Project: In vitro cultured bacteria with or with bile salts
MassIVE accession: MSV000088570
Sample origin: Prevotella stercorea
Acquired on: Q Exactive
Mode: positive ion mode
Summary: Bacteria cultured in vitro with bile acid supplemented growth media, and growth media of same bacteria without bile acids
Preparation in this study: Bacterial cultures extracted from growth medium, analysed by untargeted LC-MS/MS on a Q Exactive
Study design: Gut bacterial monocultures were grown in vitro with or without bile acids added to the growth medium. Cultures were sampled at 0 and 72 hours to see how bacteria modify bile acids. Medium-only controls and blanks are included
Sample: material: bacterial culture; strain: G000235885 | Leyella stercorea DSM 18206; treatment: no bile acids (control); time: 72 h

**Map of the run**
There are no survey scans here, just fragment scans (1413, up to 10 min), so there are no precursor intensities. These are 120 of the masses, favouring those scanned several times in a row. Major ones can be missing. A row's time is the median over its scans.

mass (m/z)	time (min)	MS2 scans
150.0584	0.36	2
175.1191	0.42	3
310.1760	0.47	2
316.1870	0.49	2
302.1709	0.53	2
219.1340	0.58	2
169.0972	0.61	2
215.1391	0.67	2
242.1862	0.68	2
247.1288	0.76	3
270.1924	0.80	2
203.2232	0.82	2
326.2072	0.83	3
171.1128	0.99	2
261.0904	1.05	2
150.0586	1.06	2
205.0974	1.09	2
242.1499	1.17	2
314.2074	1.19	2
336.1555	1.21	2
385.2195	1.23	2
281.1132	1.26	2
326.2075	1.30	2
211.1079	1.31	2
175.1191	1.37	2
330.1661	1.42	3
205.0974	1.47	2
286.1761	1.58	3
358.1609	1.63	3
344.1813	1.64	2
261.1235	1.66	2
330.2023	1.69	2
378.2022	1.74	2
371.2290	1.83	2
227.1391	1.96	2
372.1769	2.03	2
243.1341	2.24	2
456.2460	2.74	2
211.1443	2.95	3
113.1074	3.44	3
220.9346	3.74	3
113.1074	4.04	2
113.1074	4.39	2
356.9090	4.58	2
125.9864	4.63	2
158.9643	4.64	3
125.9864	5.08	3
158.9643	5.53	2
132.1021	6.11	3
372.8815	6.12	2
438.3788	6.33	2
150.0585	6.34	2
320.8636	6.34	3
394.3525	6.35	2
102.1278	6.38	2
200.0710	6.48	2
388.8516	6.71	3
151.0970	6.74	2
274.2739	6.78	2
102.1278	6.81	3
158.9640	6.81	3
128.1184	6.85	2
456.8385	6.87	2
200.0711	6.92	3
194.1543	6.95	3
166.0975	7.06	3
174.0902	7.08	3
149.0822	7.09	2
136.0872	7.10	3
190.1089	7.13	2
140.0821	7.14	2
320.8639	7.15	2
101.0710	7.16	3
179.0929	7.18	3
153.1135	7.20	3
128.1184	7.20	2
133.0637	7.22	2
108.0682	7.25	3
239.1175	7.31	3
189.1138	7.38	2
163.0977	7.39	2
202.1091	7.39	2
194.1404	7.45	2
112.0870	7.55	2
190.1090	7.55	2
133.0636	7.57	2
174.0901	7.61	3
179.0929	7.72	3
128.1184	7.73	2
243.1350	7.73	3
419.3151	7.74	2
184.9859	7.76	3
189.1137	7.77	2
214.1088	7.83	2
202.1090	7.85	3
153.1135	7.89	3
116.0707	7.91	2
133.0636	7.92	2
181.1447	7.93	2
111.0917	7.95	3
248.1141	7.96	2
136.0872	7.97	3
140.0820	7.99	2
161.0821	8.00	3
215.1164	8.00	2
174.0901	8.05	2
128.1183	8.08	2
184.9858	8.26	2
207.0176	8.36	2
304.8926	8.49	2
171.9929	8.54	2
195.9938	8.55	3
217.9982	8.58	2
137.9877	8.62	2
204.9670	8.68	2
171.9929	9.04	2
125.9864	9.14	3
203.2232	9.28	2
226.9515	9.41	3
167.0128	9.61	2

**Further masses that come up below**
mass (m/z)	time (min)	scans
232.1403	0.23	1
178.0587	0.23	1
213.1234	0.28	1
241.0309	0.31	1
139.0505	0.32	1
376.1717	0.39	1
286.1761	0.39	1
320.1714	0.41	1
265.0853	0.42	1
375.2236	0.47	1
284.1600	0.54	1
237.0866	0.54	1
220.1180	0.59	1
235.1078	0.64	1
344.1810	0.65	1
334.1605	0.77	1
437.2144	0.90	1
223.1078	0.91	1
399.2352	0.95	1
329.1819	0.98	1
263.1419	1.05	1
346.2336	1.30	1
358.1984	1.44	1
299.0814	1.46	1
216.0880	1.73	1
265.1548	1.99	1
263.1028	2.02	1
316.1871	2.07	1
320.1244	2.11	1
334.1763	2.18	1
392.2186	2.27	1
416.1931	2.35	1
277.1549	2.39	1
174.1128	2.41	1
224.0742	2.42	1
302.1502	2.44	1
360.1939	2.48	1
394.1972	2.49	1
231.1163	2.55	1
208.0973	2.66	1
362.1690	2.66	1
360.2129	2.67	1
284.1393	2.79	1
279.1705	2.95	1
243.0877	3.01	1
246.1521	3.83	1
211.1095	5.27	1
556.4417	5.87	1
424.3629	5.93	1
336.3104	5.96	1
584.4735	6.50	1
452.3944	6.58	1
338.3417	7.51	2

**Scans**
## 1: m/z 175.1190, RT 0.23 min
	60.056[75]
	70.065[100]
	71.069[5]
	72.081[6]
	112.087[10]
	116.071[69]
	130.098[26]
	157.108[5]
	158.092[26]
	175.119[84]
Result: Arginine, C6H14N4O2, [M+H]+, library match (level 2). SMILES N=C(N)NCCCC(N)C(=O)O Regioisomers cannot be ruled out by MS2. Class: Organic acids and derivatives / Carboxylic acids and derivatives.
Peak formulas, by exact mass:
- m/z 175.119 precursor
- m/z 158.092 C6H12N3O2+ loss of NH3
- m/z 157.108 C6H13N4O+ loss of H2O
- m/z 130.098 C5H12N3O+ loss of CH3NO
- m/z 116.071 C5H10NO2+ loss of CH5N3
- m/z 112.087 C5H10N3+ loss of CH5NO2
- m/z 72.081 C4H10N+ loss of C2H5N3O2
- m/z 70.065 C4H8N+ loss of C2H7N3O2

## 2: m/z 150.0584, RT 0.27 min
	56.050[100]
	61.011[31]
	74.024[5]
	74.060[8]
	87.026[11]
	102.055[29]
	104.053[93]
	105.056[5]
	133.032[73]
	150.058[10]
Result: C5H11NO2S, seen as [M+H]+. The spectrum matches Methionine, O=C(O)C(N)CCSC (MSI level 2). (Carboxylic acids and derivatives).
Peak formulas, by exact mass:
- m/z 150.058 precursor
- m/z 133.032 C5H9O2S+ loss of NH3
- m/z 104.053 C4H10NS+ loss of CH2O2
- m/z 102.055 C4H8NO2+ loss of CH4S
- m/z 87.026 C4H7S+ loss of CH5NO2
- m/z 74.060 C3H8NO+ loss of C2H4OS
- m/z 74.024 C2H4NO2+ loss of C3H8S
- m/z 61.011 C2H5S+ loss of C3H7NO2
- m/z 56.050 C3H6N+ loss of C2H6O2S

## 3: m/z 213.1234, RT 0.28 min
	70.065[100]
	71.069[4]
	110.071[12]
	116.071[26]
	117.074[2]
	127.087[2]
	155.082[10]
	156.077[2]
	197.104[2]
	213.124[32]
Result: Likely Pro-Pro, O=C(O)C1CCCN1C(=O)C1CCCN1 or a close isomer (C10H16N2O3, [M+H]+). Likely class: Carboxylic acids and derivatives.
Peak formulas, by exact mass:
- m/z 213.124 precursor
- m/z 155.082 C7H11N2O2+ loss of C3H6O
- m/z 116.071 C5H10NO2+ loss of C5H7NO
- m/z 70.065 C4H8N+ loss of C6H9NO3

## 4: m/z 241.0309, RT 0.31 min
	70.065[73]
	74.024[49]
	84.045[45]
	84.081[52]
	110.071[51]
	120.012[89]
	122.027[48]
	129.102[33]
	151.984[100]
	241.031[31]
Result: [M+H]+ of C6H12N2O4S2, probably Cystine, NC(CSSCC(N)C(=O)O)C(=O)O. Likely class: Carboxylic acids and derivatives.
Possible structures for C6H12N2O4S2 [M+H]+ (probability):
- Cystine, NC(CSSCC(N)C(=O)O)C(=O)O 0.71
- NC(CSSCC(N)C(=O)O)OC=O 0.04
- other 0.25
Peak formulas, by exact mass:
- m/z 241.031 precursor
- m/z 151.984 C3H6NO2S2+ loss of C3H7NO2
- m/z 129.102 C6H13N2O+ loss of O3S2
- m/z 122.027 C3H8NO2S+ loss of C3H5NO2S
- m/z 120.012 C3H6NO2S+ loss of C3H7NO2S
- m/z 84.081 C5H10N+ loss of CH3NO4S2
- m/z 84.045 C4H6NO+ loss of C2H7NO3S2
- m/z 74.024 C2H4NO2+ loss of C4H9NO2S2
- m/z 70.065 C4H8N+ loss of C2H5NO4S2

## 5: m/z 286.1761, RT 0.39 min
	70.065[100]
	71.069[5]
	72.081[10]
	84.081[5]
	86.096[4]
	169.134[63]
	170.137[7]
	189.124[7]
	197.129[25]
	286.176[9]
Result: Tentatively Pro-Val-Ala, CC(NC(=O)C(NC(=O)C1CCCN1)C(C)C)C(=O)O or a related isomer (C13H23N3O4, [M+H]+). Likely class: Carboxylic acids and derivatives.
Peak formulas, by exact mass:
- m/z 286.176 precursor
- m/z 197.129 C10H17N2O2+ loss of C3H7NO2
- m/z 189.124 C8H17N2O3+ loss of C5H7NO
- m/z 169.134 C9H17N2O+ loss of C4H7NO3
- m/z 84.081 C5H10N+
- m/z 72.081 C4H10N+
- m/z 70.065 C4H8N+

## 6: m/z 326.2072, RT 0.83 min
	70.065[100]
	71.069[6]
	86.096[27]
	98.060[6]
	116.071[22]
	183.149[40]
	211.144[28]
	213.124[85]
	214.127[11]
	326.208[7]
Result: Tentatively Ile-Pro-Pro, CCC(C)C(N)C(=O)N1CCCC1C(=O)N1CCCC1C(=O)O or a related isomer (C16H27N3O4, [M+H]+). Likely class: Polypeptides.
Peak formulas, by exact mass:
- m/z 326.208 precursor
- m/z 213.124 C10H17N2O3+ loss of C6H11NO
- m/z 211.144 C11H19N2O2+ loss of C5H9NO2
- m/z 183.149 C10H19N2O+ loss of C6H9NO3
- m/z 116.071 C5H10NO2+
- m/z 98.060 C5H8NO+
- m/z 86.096 C5H12N+
- m/z 70.065 C4H8N+

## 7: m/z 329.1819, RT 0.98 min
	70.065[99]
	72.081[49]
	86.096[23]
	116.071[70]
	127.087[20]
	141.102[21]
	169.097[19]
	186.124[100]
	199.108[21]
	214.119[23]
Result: Tentatively Asn-Val-Pro, CC(C)C(NC(=O)C(N)CC(N)=O)C(=O)N1CCCC1C(=O)O or a related isomer (C14H24N4O5, [M+H]+). Likely class: Carboxylic acids and derivatives.
Peak formulas, by exact mass:
- m/z 214.119 C9H16N3O3+ loss of C5H9NO2
- m/z 199.108 C9H15N2O3+ loss of C5H10N2O2
- m/z 186.124 C8H16N3O2+ loss of C6H9NO3
- m/z 169.097 C8H13N2O2+ loss of C6H12N2O3
- m/z 141.102 C7H13N2O+ loss of C7H12N2O4
- m/z 127.087 C6H11N2O+
- m/z 116.071 C5H10NO2+
- m/z 86.096 C5H12N+
- m/z 72.081 C4H10N+
- m/z 70.065 C4H8N+

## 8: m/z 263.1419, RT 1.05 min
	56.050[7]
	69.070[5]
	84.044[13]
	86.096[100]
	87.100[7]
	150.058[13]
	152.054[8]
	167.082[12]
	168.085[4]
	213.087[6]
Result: Tentatively Leu-met, CSCCC(NC(=O)C(N)CC(C)C)C(=O)O or a related isomer (C11H22N2O3S, [M+H]+). Likely class: Carboxylic acids and derivatives.
Peak formulas, by exact mass:
- m/z 167.082 C8H11N2O2+
- m/z 150.058 C5H12NO2S+ loss of C6H11NO
- m/z 86.096 C5H12N+ loss of C6H11NO3S
- m/z 84.044 C4H6NO+ loss of C7H17NO2S
- m/z 69.070 C5H9+ loss of C6H14N2O3S
- m/z 56.050 C3H6N+

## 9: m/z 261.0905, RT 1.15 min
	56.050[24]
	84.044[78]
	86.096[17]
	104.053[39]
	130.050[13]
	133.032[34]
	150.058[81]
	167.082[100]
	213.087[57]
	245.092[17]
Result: [M+H]+, C10H16N2O4S, CSCCC(NC(=O)C1CCC(=O)N1)C(=O)O, PyroGlu-Met [level 2]. Compound class: Organic acids and derivatives / Carboxylic acids and derivatives.
Peak formulas, by exact mass:
- m/z 213.087 C9H13N2O4+ loss of CH4S
- m/z 167.082 C8H11N2O2+ loss of C2H6O2S
- m/z 150.058 C5H12NO2S+ loss of C5H5NO2
- m/z 133.032 C5H9O2S+ loss of C5H8N2O2
- m/z 130.050 C5H8NO3+ loss of C5H9NOS
- m/z 104.053 C4H10NS+ loss of C6H7NO4
- m/z 86.096 C5H12N+ loss of C5H5NO4S
- m/z 84.044 C4H6NO+ loss of C6H11NO3S

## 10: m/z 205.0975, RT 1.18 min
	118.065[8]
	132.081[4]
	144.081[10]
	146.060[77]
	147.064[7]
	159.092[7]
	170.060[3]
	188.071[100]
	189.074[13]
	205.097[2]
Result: [M+H]+, C11H12N2O2, NC(Cc1c[nH]c2ccccc12)C(=O)O, Tryptophan [level 2] Alternative with the same formula: O=C(O)CNCc1c[nH]c2ccccc12. Belongs to Indoles and derivatives.
Peak formulas, by exact mass:
- m/z 205.097 precursor
- m/z 188.071 C11H10NO2+ loss of NH3
- m/z 170.060 C11H8NO+ loss of H2O + NH3
- m/z 159.092 C10H11N2+ loss of CH2O2
- m/z 146.060 C9H8NO+ loss of C2H5NO
- m/z 144.081 C10H10N+ loss of CH3NO2
- m/z 132.081 C9H10N+ loss of C2H3NO2
- m/z 118.065 C8H8N+ loss of C3H5NO2

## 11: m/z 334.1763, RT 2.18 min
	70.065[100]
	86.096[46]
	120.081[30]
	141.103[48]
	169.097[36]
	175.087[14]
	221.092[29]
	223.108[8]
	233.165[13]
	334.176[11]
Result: Tentatively Pro-Ala-Phe, CC(NC(=O)C1CCCN1)C(=O)NC(Cc1ccccc1)C(=O)O or a related isomer (C17H23N3O4, [M+H]+). Likely class: Polypeptides.
Peak formulas, by exact mass:
- m/z 334.176 precursor
- m/z 233.165 C14H21N2O+ loss of C3H3NO3
- m/z 223.108 C11H15N2O3+ loss of C6H9NO
- m/z 221.092 C11H13N2O3+ loss of C6H11NO
- m/z 175.087 C10H11N2O+ loss of C7H13NO3
- m/z 169.097 C8H13N2O2+ loss of C9H11NO2
- m/z 141.103 C7H13N2O+ loss of C10H11NO3
- m/z 120.081 C8H10N+
- m/z 86.096 C5H12N+
- m/z 70.065 C4H8N+

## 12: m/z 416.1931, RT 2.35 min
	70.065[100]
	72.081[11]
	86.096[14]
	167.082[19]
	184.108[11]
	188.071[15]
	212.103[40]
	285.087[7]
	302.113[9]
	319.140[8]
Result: Tentatively NC(=O)CC(NC(=O)C1CCCN1)C(=O)NC(Cc1c[nH]c2ccccc12)C(=O)O or a related isomer (C20H25N5O5, [M+H]+). Likely class: Carboxylic acids and derivatives.
Peak formulas, by exact mass:
- m/z 319.140 C15H19N4O4+ loss of C5H7NO
- m/z 302.113 C15H16N3O4+ loss of C5H10N2O
- m/z 285.087 C15H13N2O4+ loss of C5H13N3O
- m/z 212.103 C9H14N3O3+
- m/z 188.071 C11H10NO2+
- m/z 184.108 C8H14N3O2+
- m/z 167.082 C8H11N2O2+
- m/z 86.096 C5H12N+
- m/z 72.081 C4H10N+
- m/z 70.065 C4H8N+

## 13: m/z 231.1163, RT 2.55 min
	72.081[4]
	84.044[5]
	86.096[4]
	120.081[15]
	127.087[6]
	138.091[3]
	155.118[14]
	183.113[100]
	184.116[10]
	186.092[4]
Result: Likely 3-(2-methylsulfanylethyl)-6-propan-2-ylpiperazine-2,5-dione, CSCCC1NC(=O)C(C(C)C)NC1=O or a close isomer (C10H18N2O2S, [M+H]+). Likely class: Carboximidic acids and derivatives.
Peak formulas, by exact mass:
- m/z 183.113 C9H15N2O2+ loss of CH4S
- m/z 155.118 C8H15N2O+ loss of C2H4OS
- m/z 127.087 C6H11N2O+ loss of C4H8OS
- m/z 120.081 C8H10N+
- m/z 86.096 C5H12N+ loss of C5H7NO2S
- m/z 84.044 C4H6NO+ loss of C6H13NOS
- m/z 72.081 C4H10N+ loss of C6H9NO2S

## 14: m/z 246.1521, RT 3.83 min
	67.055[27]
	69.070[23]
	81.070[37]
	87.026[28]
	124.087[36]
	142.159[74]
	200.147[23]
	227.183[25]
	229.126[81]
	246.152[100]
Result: [M+H]+ of C12H23NO2S; best candidate, uncertain: 2-octyl-1,3-thiazolidine-4-carboxylic acid, CCCCCCCCC1NC(C(=O)O)CS1. Likely class: Carboxylic acids and derivatives.
Possible structures for C12H23NO2S [M+H]+ (probability):
- 2-octyl-1,3-thiazolidine-4-carboxylic acid, CCCCCCCCC1NC(C(=O)O)CS1 0.65
- 2-heptyl-2-methyl-1,3-thiazolidine-4-carboxylic acid, CCCCCCCC1(C)NC(C(=O)O)CS1 0.03
- other 0.32
Peak formulas, by exact mass:
- m/z 246.152 precursor
- m/z 229.126 C12H21O2S+ loss of NH3
- m/z 200.147 C11H22NS+ loss of CH2O2
- m/z 142.159 C9H20N+ loss of C3H4O2S
- m/z 87.026 C4H7S+ loss of C8H17NO2
- m/z 81.070 C6H9+ loss of C6H15NO2S
- m/z 69.070 C5H9+ loss of C7H15NO2S
- m/z 67.055 C5H7+ loss of C7H17NO2S

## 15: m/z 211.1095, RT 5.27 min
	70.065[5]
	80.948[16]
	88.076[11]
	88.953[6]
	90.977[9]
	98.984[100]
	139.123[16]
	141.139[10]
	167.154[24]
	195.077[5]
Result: Tentatively Di-n-butyl phosphate, CCCCOP(=O)(O)OCCCC or a related isomer (C8H19O4P, [M+H]+). Likely class: Organic phosphoric acids and derivatives.
Possible structures for C8H19O4P [M+H]+ (probability):
- Di-n-butyl phosphate, CCCCOP(=O)(O)OCCCC 0.41
- 2-Ethylhexyl dihydrogen phosphate, CCCCC(CC)COP(=O)(O)O 0.08
- Octyl dihydrogen phosphate, CCCCCCCCOP(=O)(O)O 0.06
- other 0.45
Peak formulas, by exact mass:
- m/z 98.984 H4O4P+ loss of C8H16

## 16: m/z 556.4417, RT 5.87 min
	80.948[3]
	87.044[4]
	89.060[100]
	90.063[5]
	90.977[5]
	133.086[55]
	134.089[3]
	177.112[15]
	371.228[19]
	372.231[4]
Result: Likely Octaethylene glycol monododecyl ether, CCCCCCCCCCCCOCCOCCOCCOCCOCCOCCOCCOCCO or a close isomer (C28H58O9, [M+NH4]+). Likely class: Organooxygen compounds.
Peak formulas, by exact mass:
- m/z 371.228 C16H35O9+ loss of C12H27N
- m/z 177.112 C8H17O4+
- m/z 133.086 C6H13O3+
- m/z 89.060 C4H9O2+
- m/z 87.044 C4H7O2+

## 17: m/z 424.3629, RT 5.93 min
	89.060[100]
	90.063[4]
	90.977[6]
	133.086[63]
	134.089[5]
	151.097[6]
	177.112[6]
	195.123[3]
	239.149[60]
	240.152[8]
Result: Likely Laureth-5, CCCCCCCCCCCCOCCOCCOCCOCCOCCO or a close isomer (C22H46O6, [M+NH4]+). Likely class: Organooxygen compounds.
Possible structures for C22H46O6 [M+NH4]+ (probability):
- Laureth-5, CCCCCCCCCCCCOCCOCCOCCOCCOCCO 0.49
- CCCCCCCCCCC(C)OCCOCCOCCOCCOCCO 0.17
- CCCCCCCCCC(CC)OCCOCCOCCOCCOCCO 0.09
- CCCCCCCC(CCCC)OCCOCCOCCOCCOCCO 0.04
- other 0.21
Peak formulas, by exact mass:
- m/z 239.149 C10H23O6+ loss of C12H27N
- m/z 151.097 C6H15O4+

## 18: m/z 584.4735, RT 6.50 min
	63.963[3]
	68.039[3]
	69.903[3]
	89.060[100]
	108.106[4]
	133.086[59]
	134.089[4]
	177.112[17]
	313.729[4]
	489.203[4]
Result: Tentatively CCCCCCCCCCCCCCOCCOCCOCCOCCOCCOCCOCCOCCO or a related isomer (C30H62O9, [M+NH4]+). Likely class: Organooxygen compounds.
Peak formulas, by exact mass:
- m/z 177.112 C8H17O4+
- m/z 133.086 C6H13O3+
- m/z 89.060 C4H9O2+

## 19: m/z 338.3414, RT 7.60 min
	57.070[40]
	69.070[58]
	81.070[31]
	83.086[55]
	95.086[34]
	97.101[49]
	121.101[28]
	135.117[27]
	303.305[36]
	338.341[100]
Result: [M+H]+ of FA 22:1 amide, C22H43NO; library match, given at the level the spectrum supports. The chain is known only by its carbons and double bonds. Belongs to fatty acid amide.
Peak formulas, by exact mass:
- m/z 338.341 precursor
- m/z 303.305 C22H39+ loss of H2O + NH3
- m/z 135.117 C10H15+
- m/z 121.101 C9H13+
- m/z 97.101 C7H13+
- m/z 95.086 C7H11+
- m/z 83.086 C6H11+
- m/z 81.070 C6H9+
- m/z 69.070 C5H9+
- m/z 57.070 C4H9+

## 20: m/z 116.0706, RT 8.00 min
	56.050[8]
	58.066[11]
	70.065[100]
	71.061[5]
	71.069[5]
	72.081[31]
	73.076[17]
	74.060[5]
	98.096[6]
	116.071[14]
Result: [M+H]+ of C5H9NO2, probably Proline, O=C(O)C1CCCN1. Likely class: Carboxylic acids and derivatives.
Possible structures for C5H9NO2 [M+H]+ (probability):
- Proline, O=C(O)C1CCCN1 0.71
- 2-(prop-1-enylamino)acetic acid, CC=CNCC(=O)O 0.05
- other 0.24
Peak formulas, by exact mass:
- m/z 116.071 precursor
- m/z 74.060 C3H8NO+ loss of C2H2O
- m/z 72.081 C4H10N+ loss of CO2
- m/z 70.065 C4H8N+ pyrrolinium (proline/pyrrolidine immonium)
- m/z 58.066 C3H8N+ loss of C2H2O2
- m/z 56.050 C3H6N+ loss of C2H4O2

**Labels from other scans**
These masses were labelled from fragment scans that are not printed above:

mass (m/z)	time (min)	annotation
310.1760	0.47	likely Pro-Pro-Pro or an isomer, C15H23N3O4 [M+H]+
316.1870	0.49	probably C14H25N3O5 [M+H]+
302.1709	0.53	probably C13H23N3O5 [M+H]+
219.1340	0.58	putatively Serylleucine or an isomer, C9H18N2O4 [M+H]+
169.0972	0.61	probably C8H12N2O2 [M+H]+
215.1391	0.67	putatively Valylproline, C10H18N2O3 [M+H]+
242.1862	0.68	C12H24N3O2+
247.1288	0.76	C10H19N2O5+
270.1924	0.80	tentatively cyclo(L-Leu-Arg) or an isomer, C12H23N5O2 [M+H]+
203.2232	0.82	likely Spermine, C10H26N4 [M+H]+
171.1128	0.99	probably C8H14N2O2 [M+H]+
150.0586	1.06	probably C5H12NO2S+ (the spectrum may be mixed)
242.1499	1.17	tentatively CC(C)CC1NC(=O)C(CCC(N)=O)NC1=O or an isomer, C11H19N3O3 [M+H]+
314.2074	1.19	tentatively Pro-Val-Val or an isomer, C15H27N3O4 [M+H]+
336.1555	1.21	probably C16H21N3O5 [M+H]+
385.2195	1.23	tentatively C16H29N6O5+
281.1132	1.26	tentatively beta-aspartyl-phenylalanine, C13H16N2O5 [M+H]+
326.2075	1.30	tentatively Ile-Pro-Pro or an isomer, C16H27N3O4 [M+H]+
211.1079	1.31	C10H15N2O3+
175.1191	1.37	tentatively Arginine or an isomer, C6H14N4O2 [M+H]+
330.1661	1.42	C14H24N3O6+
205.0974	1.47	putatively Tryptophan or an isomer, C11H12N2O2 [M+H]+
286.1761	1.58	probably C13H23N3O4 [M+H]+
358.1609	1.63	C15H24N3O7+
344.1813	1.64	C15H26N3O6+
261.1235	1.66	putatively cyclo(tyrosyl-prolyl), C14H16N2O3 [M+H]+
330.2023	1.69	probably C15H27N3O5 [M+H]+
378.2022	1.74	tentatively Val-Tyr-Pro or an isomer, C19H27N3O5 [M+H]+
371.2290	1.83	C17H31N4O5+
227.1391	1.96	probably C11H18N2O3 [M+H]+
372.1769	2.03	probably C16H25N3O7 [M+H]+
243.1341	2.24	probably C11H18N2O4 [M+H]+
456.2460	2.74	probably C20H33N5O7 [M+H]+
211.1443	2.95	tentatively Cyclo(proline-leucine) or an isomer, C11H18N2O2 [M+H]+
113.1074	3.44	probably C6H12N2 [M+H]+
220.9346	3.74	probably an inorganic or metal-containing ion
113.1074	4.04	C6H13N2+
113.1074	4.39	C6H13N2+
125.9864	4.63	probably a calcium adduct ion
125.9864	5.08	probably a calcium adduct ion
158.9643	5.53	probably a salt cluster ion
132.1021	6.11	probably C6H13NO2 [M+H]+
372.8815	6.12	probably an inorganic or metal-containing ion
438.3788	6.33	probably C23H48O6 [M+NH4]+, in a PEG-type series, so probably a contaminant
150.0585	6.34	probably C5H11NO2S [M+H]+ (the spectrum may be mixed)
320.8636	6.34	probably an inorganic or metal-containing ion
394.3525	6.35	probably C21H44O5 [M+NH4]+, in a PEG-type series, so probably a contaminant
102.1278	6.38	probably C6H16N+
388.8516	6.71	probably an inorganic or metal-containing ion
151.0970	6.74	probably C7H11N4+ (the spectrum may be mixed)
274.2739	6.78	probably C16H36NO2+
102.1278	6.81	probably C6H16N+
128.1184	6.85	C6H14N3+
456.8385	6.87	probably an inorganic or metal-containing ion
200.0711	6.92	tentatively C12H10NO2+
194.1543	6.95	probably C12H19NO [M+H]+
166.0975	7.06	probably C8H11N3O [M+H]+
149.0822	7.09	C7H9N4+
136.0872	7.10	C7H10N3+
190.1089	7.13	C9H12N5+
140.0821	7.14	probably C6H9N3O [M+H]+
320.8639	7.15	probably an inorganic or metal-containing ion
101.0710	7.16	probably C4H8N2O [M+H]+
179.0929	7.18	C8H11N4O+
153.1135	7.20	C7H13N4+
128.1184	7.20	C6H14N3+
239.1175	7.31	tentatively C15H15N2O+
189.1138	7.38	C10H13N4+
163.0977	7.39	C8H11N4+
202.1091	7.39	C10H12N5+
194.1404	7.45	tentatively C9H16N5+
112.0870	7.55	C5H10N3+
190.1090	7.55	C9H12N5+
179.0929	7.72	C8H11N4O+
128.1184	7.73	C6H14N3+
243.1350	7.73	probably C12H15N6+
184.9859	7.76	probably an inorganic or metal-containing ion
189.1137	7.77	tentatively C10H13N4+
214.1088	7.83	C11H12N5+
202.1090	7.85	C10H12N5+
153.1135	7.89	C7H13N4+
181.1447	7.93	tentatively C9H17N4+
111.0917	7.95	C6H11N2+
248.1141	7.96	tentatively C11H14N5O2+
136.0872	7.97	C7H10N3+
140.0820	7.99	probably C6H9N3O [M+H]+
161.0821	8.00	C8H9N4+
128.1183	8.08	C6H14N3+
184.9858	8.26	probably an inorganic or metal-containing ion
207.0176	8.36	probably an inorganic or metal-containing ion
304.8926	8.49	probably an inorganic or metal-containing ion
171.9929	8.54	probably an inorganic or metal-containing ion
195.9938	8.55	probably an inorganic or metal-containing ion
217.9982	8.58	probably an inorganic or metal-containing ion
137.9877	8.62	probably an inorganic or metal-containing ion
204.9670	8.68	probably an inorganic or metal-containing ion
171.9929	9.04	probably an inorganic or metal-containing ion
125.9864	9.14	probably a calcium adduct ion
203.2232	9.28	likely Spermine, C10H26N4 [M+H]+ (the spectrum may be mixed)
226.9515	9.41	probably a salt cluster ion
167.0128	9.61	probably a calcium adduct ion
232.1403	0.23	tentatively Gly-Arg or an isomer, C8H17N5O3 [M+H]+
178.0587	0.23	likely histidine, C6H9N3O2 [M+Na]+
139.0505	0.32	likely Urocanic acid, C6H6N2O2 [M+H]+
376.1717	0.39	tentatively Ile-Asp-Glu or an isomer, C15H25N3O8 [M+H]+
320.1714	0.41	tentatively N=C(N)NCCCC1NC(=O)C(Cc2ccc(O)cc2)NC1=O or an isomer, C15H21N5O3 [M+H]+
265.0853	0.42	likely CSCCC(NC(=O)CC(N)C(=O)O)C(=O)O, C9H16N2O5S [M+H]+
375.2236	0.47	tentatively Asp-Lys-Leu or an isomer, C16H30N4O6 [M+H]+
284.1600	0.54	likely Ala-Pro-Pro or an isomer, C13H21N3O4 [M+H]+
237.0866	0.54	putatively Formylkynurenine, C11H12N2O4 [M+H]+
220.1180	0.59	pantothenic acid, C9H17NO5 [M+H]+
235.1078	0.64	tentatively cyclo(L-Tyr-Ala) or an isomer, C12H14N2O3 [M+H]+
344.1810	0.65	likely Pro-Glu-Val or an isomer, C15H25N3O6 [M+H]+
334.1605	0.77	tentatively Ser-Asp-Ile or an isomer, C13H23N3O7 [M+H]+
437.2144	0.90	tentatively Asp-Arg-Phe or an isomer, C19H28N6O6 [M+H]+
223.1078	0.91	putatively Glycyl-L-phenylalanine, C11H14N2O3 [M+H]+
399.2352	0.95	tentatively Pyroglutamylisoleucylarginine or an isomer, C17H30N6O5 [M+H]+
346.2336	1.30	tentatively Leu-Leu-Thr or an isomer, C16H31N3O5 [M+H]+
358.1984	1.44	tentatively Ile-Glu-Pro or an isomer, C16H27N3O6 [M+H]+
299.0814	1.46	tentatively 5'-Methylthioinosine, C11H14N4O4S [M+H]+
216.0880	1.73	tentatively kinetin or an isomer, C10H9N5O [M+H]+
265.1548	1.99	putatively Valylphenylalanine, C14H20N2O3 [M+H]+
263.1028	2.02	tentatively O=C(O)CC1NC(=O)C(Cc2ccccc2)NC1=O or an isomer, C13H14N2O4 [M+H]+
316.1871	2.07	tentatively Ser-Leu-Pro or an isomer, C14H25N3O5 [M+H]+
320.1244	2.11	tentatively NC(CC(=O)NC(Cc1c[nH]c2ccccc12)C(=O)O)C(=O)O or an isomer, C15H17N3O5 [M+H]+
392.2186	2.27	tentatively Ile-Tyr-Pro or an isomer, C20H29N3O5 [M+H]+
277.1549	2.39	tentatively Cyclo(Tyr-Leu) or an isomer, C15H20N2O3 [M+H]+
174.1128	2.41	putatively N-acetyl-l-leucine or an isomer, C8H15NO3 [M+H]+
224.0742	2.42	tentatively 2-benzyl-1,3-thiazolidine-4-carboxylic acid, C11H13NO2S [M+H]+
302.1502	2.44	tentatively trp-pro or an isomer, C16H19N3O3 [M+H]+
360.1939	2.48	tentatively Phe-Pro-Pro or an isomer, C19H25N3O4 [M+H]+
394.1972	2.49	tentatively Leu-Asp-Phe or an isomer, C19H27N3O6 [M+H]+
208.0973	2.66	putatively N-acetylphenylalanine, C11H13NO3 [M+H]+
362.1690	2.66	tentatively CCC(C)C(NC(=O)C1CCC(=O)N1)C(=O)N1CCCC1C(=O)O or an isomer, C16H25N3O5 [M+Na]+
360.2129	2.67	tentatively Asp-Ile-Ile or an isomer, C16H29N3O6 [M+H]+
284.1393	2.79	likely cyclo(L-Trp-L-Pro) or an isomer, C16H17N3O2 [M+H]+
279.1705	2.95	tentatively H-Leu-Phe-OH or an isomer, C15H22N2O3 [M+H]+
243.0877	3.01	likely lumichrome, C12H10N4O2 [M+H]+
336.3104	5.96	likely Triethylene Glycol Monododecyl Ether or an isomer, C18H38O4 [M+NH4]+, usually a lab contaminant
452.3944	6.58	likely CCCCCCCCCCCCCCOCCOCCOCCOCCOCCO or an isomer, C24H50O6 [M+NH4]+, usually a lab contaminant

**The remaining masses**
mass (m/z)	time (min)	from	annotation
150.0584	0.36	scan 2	putatively Methionine, C5H11NO2S [M+H]+
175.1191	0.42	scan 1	putatively Arginine, C6H14N4O2 [M+H]+
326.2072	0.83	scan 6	tentatively Ile-Pro-Pro or an isomer, C16H27N3O4 [M+H]+
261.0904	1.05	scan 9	putatively PyroGlu-Met, C10H16N2O4S [M+H]+
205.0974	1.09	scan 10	putatively Tryptophan or an isomer, C11H12N2O2 [M+H]+
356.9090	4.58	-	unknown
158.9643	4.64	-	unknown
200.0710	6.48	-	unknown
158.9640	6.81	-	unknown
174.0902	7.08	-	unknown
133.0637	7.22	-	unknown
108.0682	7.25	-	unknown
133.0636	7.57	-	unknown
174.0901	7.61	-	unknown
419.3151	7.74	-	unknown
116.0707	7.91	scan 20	likely Proline, C5H9NO2 [M+H]+
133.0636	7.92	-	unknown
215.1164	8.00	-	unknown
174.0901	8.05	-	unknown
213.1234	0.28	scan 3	likely Pro-Pro or an isomer, C10H16N2O3 [M+H]+
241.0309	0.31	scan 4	likely Cystine, C6H12N2O4S2 [M+H]+
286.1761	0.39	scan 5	tentatively Pro-Val-Ala or an isomer, C13H23N3O4 [M+H]+
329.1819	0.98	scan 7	tentatively Asn-Val-Pro or an isomer, C14H24N4O5 [M+H]+
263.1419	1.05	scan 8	tentatively Leu-met or an isomer, C11H22N2O3S [M+H]+
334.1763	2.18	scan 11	tentatively Pro-Ala-Phe or an isomer, C17H23N3O4 [M+H]+
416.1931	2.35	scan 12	tentatively NC(=O)CC(NC(=O)C1CCCN1)C(=O)NC(Cc1c[nH]c2ccccc12)C(=O)O or an isomer, C20H25N5O5 [M+H]+
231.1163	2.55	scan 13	likely 3-(2-methylsulfanylethyl)-6-propan-2-ylpiperazine-2,5-dione or an isomer, C10H18N2O2S [M+H]+
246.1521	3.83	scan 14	tentatively 2-octyl-1,3-thiazolidine-4-carboxylic acid, C12H23NO2S [M+H]+
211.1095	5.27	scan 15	tentatively Di-n-butyl phosphate or an isomer, C8H19O4P [M+H]+, usually a lab contaminant
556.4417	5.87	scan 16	likely Octaethylene glycol monododecyl ether or an isomer, C28H58O9 [M+NH4]+, usually a lab contaminant
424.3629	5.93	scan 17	likely Laureth-5 or an isomer, C22H46O6 [M+NH4]+, usually a lab contaminant
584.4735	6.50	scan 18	tentatively CCCCCCCCCCCCCCOCCOCCOCCOCCOCCOCCOCCOCCO or an isomer, C30H62O9 [M+NH4]+, usually a lab contaminant
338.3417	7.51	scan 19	putatively FA 22:1 amide, C22H43NO [M+H]+, usually a lab contaminant

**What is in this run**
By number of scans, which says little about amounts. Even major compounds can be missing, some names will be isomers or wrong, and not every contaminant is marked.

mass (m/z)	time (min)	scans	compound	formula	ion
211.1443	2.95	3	tentatively Cyclo(proline-leucine) or an isomer	C11H18N2O2	[M+H]+
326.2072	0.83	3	tentatively Ile-Pro-Pro or an isomer	C16H27N3O4	[M+H]+
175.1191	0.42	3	putatively Arginine	C6H14N4O2	[M+H]+
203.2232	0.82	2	likely Spermine	C10H26N4	[M+H]+
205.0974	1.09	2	putatively Tryptophan or an isomer	C11H12N2O2	[M+H]+
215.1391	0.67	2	putatively Valylproline	C10H18N2O3	[M+H]+
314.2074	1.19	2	tentatively Pro-Val-Val or an isomer	C15H27N3O4	[M+H]+
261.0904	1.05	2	putatively PyroGlu-Met	C10H16N2O4S	[M+H]+
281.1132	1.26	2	tentatively beta-aspartyl-phenylalanine	C13H16N2O5	[M+H]+
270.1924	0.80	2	tentatively cyclo(L-Leu-Arg) or an isomer	C12H23N5O2	[M+H]+
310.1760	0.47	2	likely Pro-Pro-Pro or an isomer	C15H23N3O4	[M+H]+
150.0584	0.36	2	putatively Methionine	C5H11NO2S	[M+H]+
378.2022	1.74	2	tentatively Val-Tyr-Pro or an isomer	C19H27N3O5	[M+H]+
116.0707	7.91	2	likely Proline	C5H9NO2	[M+H]+
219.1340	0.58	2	putatively Serylleucine or an isomer	C9H18N2O4	[M+H]+
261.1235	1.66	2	putatively cyclo(tyrosyl-prolyl)	C14H16N2O3	[M+H]+
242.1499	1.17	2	tentatively CC(C)CC1NC(=O)C(CCC(N)=O)NC1=O or an isomer	C11H19N3O3	[M+H]+
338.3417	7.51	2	putatively FA 22:1 amide, usually a lab contaminant	C22H43NO	[M+H]+
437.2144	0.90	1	tentatively Asp-Arg-Phe or an isomer	C19H28N6O6	[M+H]+
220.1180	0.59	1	pantothenic acid	C9H17NO5	[M+H]+
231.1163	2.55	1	likely 3-(2-methylsulfanylethyl)-6-propan-2-ylpiperazine-2,5-dione or an isomer	C10H18N2O2S	[M+H]+
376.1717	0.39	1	tentatively Ile-Asp-Glu or an isomer	C15H25N3O8	[M+H]+
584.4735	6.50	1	tentatively CCCCCCCCCCCCCCOCCOCCOCCOCCOCCOCCOCCOCCO or an isomer, usually a lab contaminant	C30H62O9	[M+NH4]+
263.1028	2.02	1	tentatively O=C(O)CC1NC(=O)C(Cc2ccccc2)NC1=O or an isomer	C13H14N2O4	[M+H]+
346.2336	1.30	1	tentatively Leu-Leu-Thr or an isomer	C16H31N3O5	[M+H]+
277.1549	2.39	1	tentatively Cyclo(Tyr-Leu) or an isomer	C15H20N2O3	[M+H]+
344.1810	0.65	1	likely Pro-Glu-Val or an isomer	C15H25N3O6	[M+H]+
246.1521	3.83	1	tentatively 2-octyl-1,3-thiazolidine-4-carboxylic acid	C12H23NO2S	[M+H]+
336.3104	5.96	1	likely Triethylene Glycol Monododecyl Ether or an isomer, usually a lab contaminant	C18H38O4	[M+NH4]+
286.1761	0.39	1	tentatively Pro-Val-Ala or an isomer	C13H23N3O4	[M+H]+
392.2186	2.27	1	tentatively Ile-Tyr-Pro or an isomer	C20H29N3O5	[M+H]+
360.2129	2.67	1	tentatively Asp-Ile-Ile or an isomer	C16H29N3O6	[M+H]+
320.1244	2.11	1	tentatively NC(CC(=O)NC(Cc1c[nH]c2ccccc12)C(=O)O)C(=O)O or an isomer	C15H17N3O5	[M+H]+
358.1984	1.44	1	tentatively Ile-Glu-Pro or an isomer	C16H27N3O6	[M+H]+
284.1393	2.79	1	likely cyclo(L-Trp-L-Pro) or an isomer	C16H17N3O2	[M+H]+
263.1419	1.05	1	tentatively Leu-met or an isomer	C11H22N2O3S	[M+H]+
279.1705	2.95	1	tentatively H-Leu-Phe-OH or an isomer	C15H22N2O3	[M+H]+
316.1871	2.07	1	tentatively Ser-Leu-Pro or an isomer	C14H25N3O5	[M+H]+
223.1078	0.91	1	putatively Glycyl-L-phenylalanine	C11H14N2O3	[M+H]+
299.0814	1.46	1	tentatively 5'-Methylthioinosine	C11H14N4O4S	[M+H]+
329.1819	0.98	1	tentatively Asn-Val-Pro or an isomer	C14H24N4O5	[M+H]+
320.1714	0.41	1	tentatively N=C(N)NCCCC1NC(=O)C(Cc2ccc(O)cc2)NC1=O or an isomer	C15H21N5O3	[M+H]+
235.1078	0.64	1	tentatively cyclo(L-Tyr-Ala) or an isomer	C12H14N2O3	[M+H]+
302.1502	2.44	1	tentatively trp-pro or an isomer	C16H19N3O3	[M+H]+
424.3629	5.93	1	likely Laureth-5 or an isomer, usually a lab contaminant	C22H46O6	[M+NH4]+
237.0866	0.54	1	putatively Formylkynurenine	C11H12N2O4	[M+H]+
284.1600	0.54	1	likely Ala-Pro-Pro or an isomer	C13H21N3O4	[M+H]+
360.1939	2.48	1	tentatively Phe-Pro-Pro or an isomer	C19H25N3O4	[M+H]+
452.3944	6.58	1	likely CCCCCCCCCCCCCCOCCOCCOCCOCCOCCO or an isomer, usually a lab contaminant	C24H50O6	[M+NH4]+
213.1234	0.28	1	likely Pro-Pro or an isomer	C10H16N2O3	[M+H]+
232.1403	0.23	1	tentatively Gly-Arg or an isomer	C8H17N5O3	[M+H]+
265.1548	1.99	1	putatively Valylphenylalanine	C14H20N2O3	[M+H]+
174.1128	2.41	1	putatively N-acetyl-l-leucine or an isomer	C8H15NO3	[M+H]+
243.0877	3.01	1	likely lumichrome	C12H10N4O2	[M+H]+
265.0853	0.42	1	likely CSCCC(NC(=O)CC(N)C(=O)O)C(=O)O	C9H16N2O5S	[M+H]+
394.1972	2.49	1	tentatively Leu-Asp-Phe or an isomer	C19H27N3O6	[M+H]+
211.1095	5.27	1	tentatively Di-n-butyl phosphate or an isomer, usually a lab contaminant	C8H19O4P	[M+H]+
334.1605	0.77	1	tentatively Ser-Asp-Ile or an isomer	C13H23N3O7	[M+H]+
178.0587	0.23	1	likely histidine	C6H9N3O2	[M+Na]+
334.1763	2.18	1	tentatively Pro-Ala-Phe or an isomer	C17H23N3O4	[M+H]+
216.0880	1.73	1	tentatively kinetin or an isomer	C10H9N5O	[M+H]+
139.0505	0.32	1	likely Urocanic acid	C6H6N2O2	[M+H]+
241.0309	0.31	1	likely Cystine	C6H12N2O4S2	[M+H]+
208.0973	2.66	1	putatively N-acetylphenylalanine	C11H13NO3	[M+H]+
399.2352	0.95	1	tentatively Pyroglutamylisoleucylarginine or an isomer	C17H30N6O5	[M+H]+
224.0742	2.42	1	tentatively 2-benzyl-1,3-thiazolidine-4-carboxylic acid	C11H13NO2S	[M+H]+
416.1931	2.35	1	tentatively NC(=O)CC(NC(=O)C1CCCN1)C(=O)NC(Cc1c[nH]c2ccccc12)C(=O)O or an isomer	C20H25N5O5	[M+H]+
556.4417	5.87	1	likely Octaethylene glycol monododecyl ether or an isomer, usually a lab contaminant	C28H58O9	[M+NH4]+
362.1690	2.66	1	tentatively CCC(C)C(NC(=O)C1CCC(=O)N1)C(=O)N1CCCC1C(=O)O or an isomer	C16H25N3O5	[M+Na]+
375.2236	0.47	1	tentatively Asp-Lys-Leu or an isomer	C16H30N4O6	[M+H]+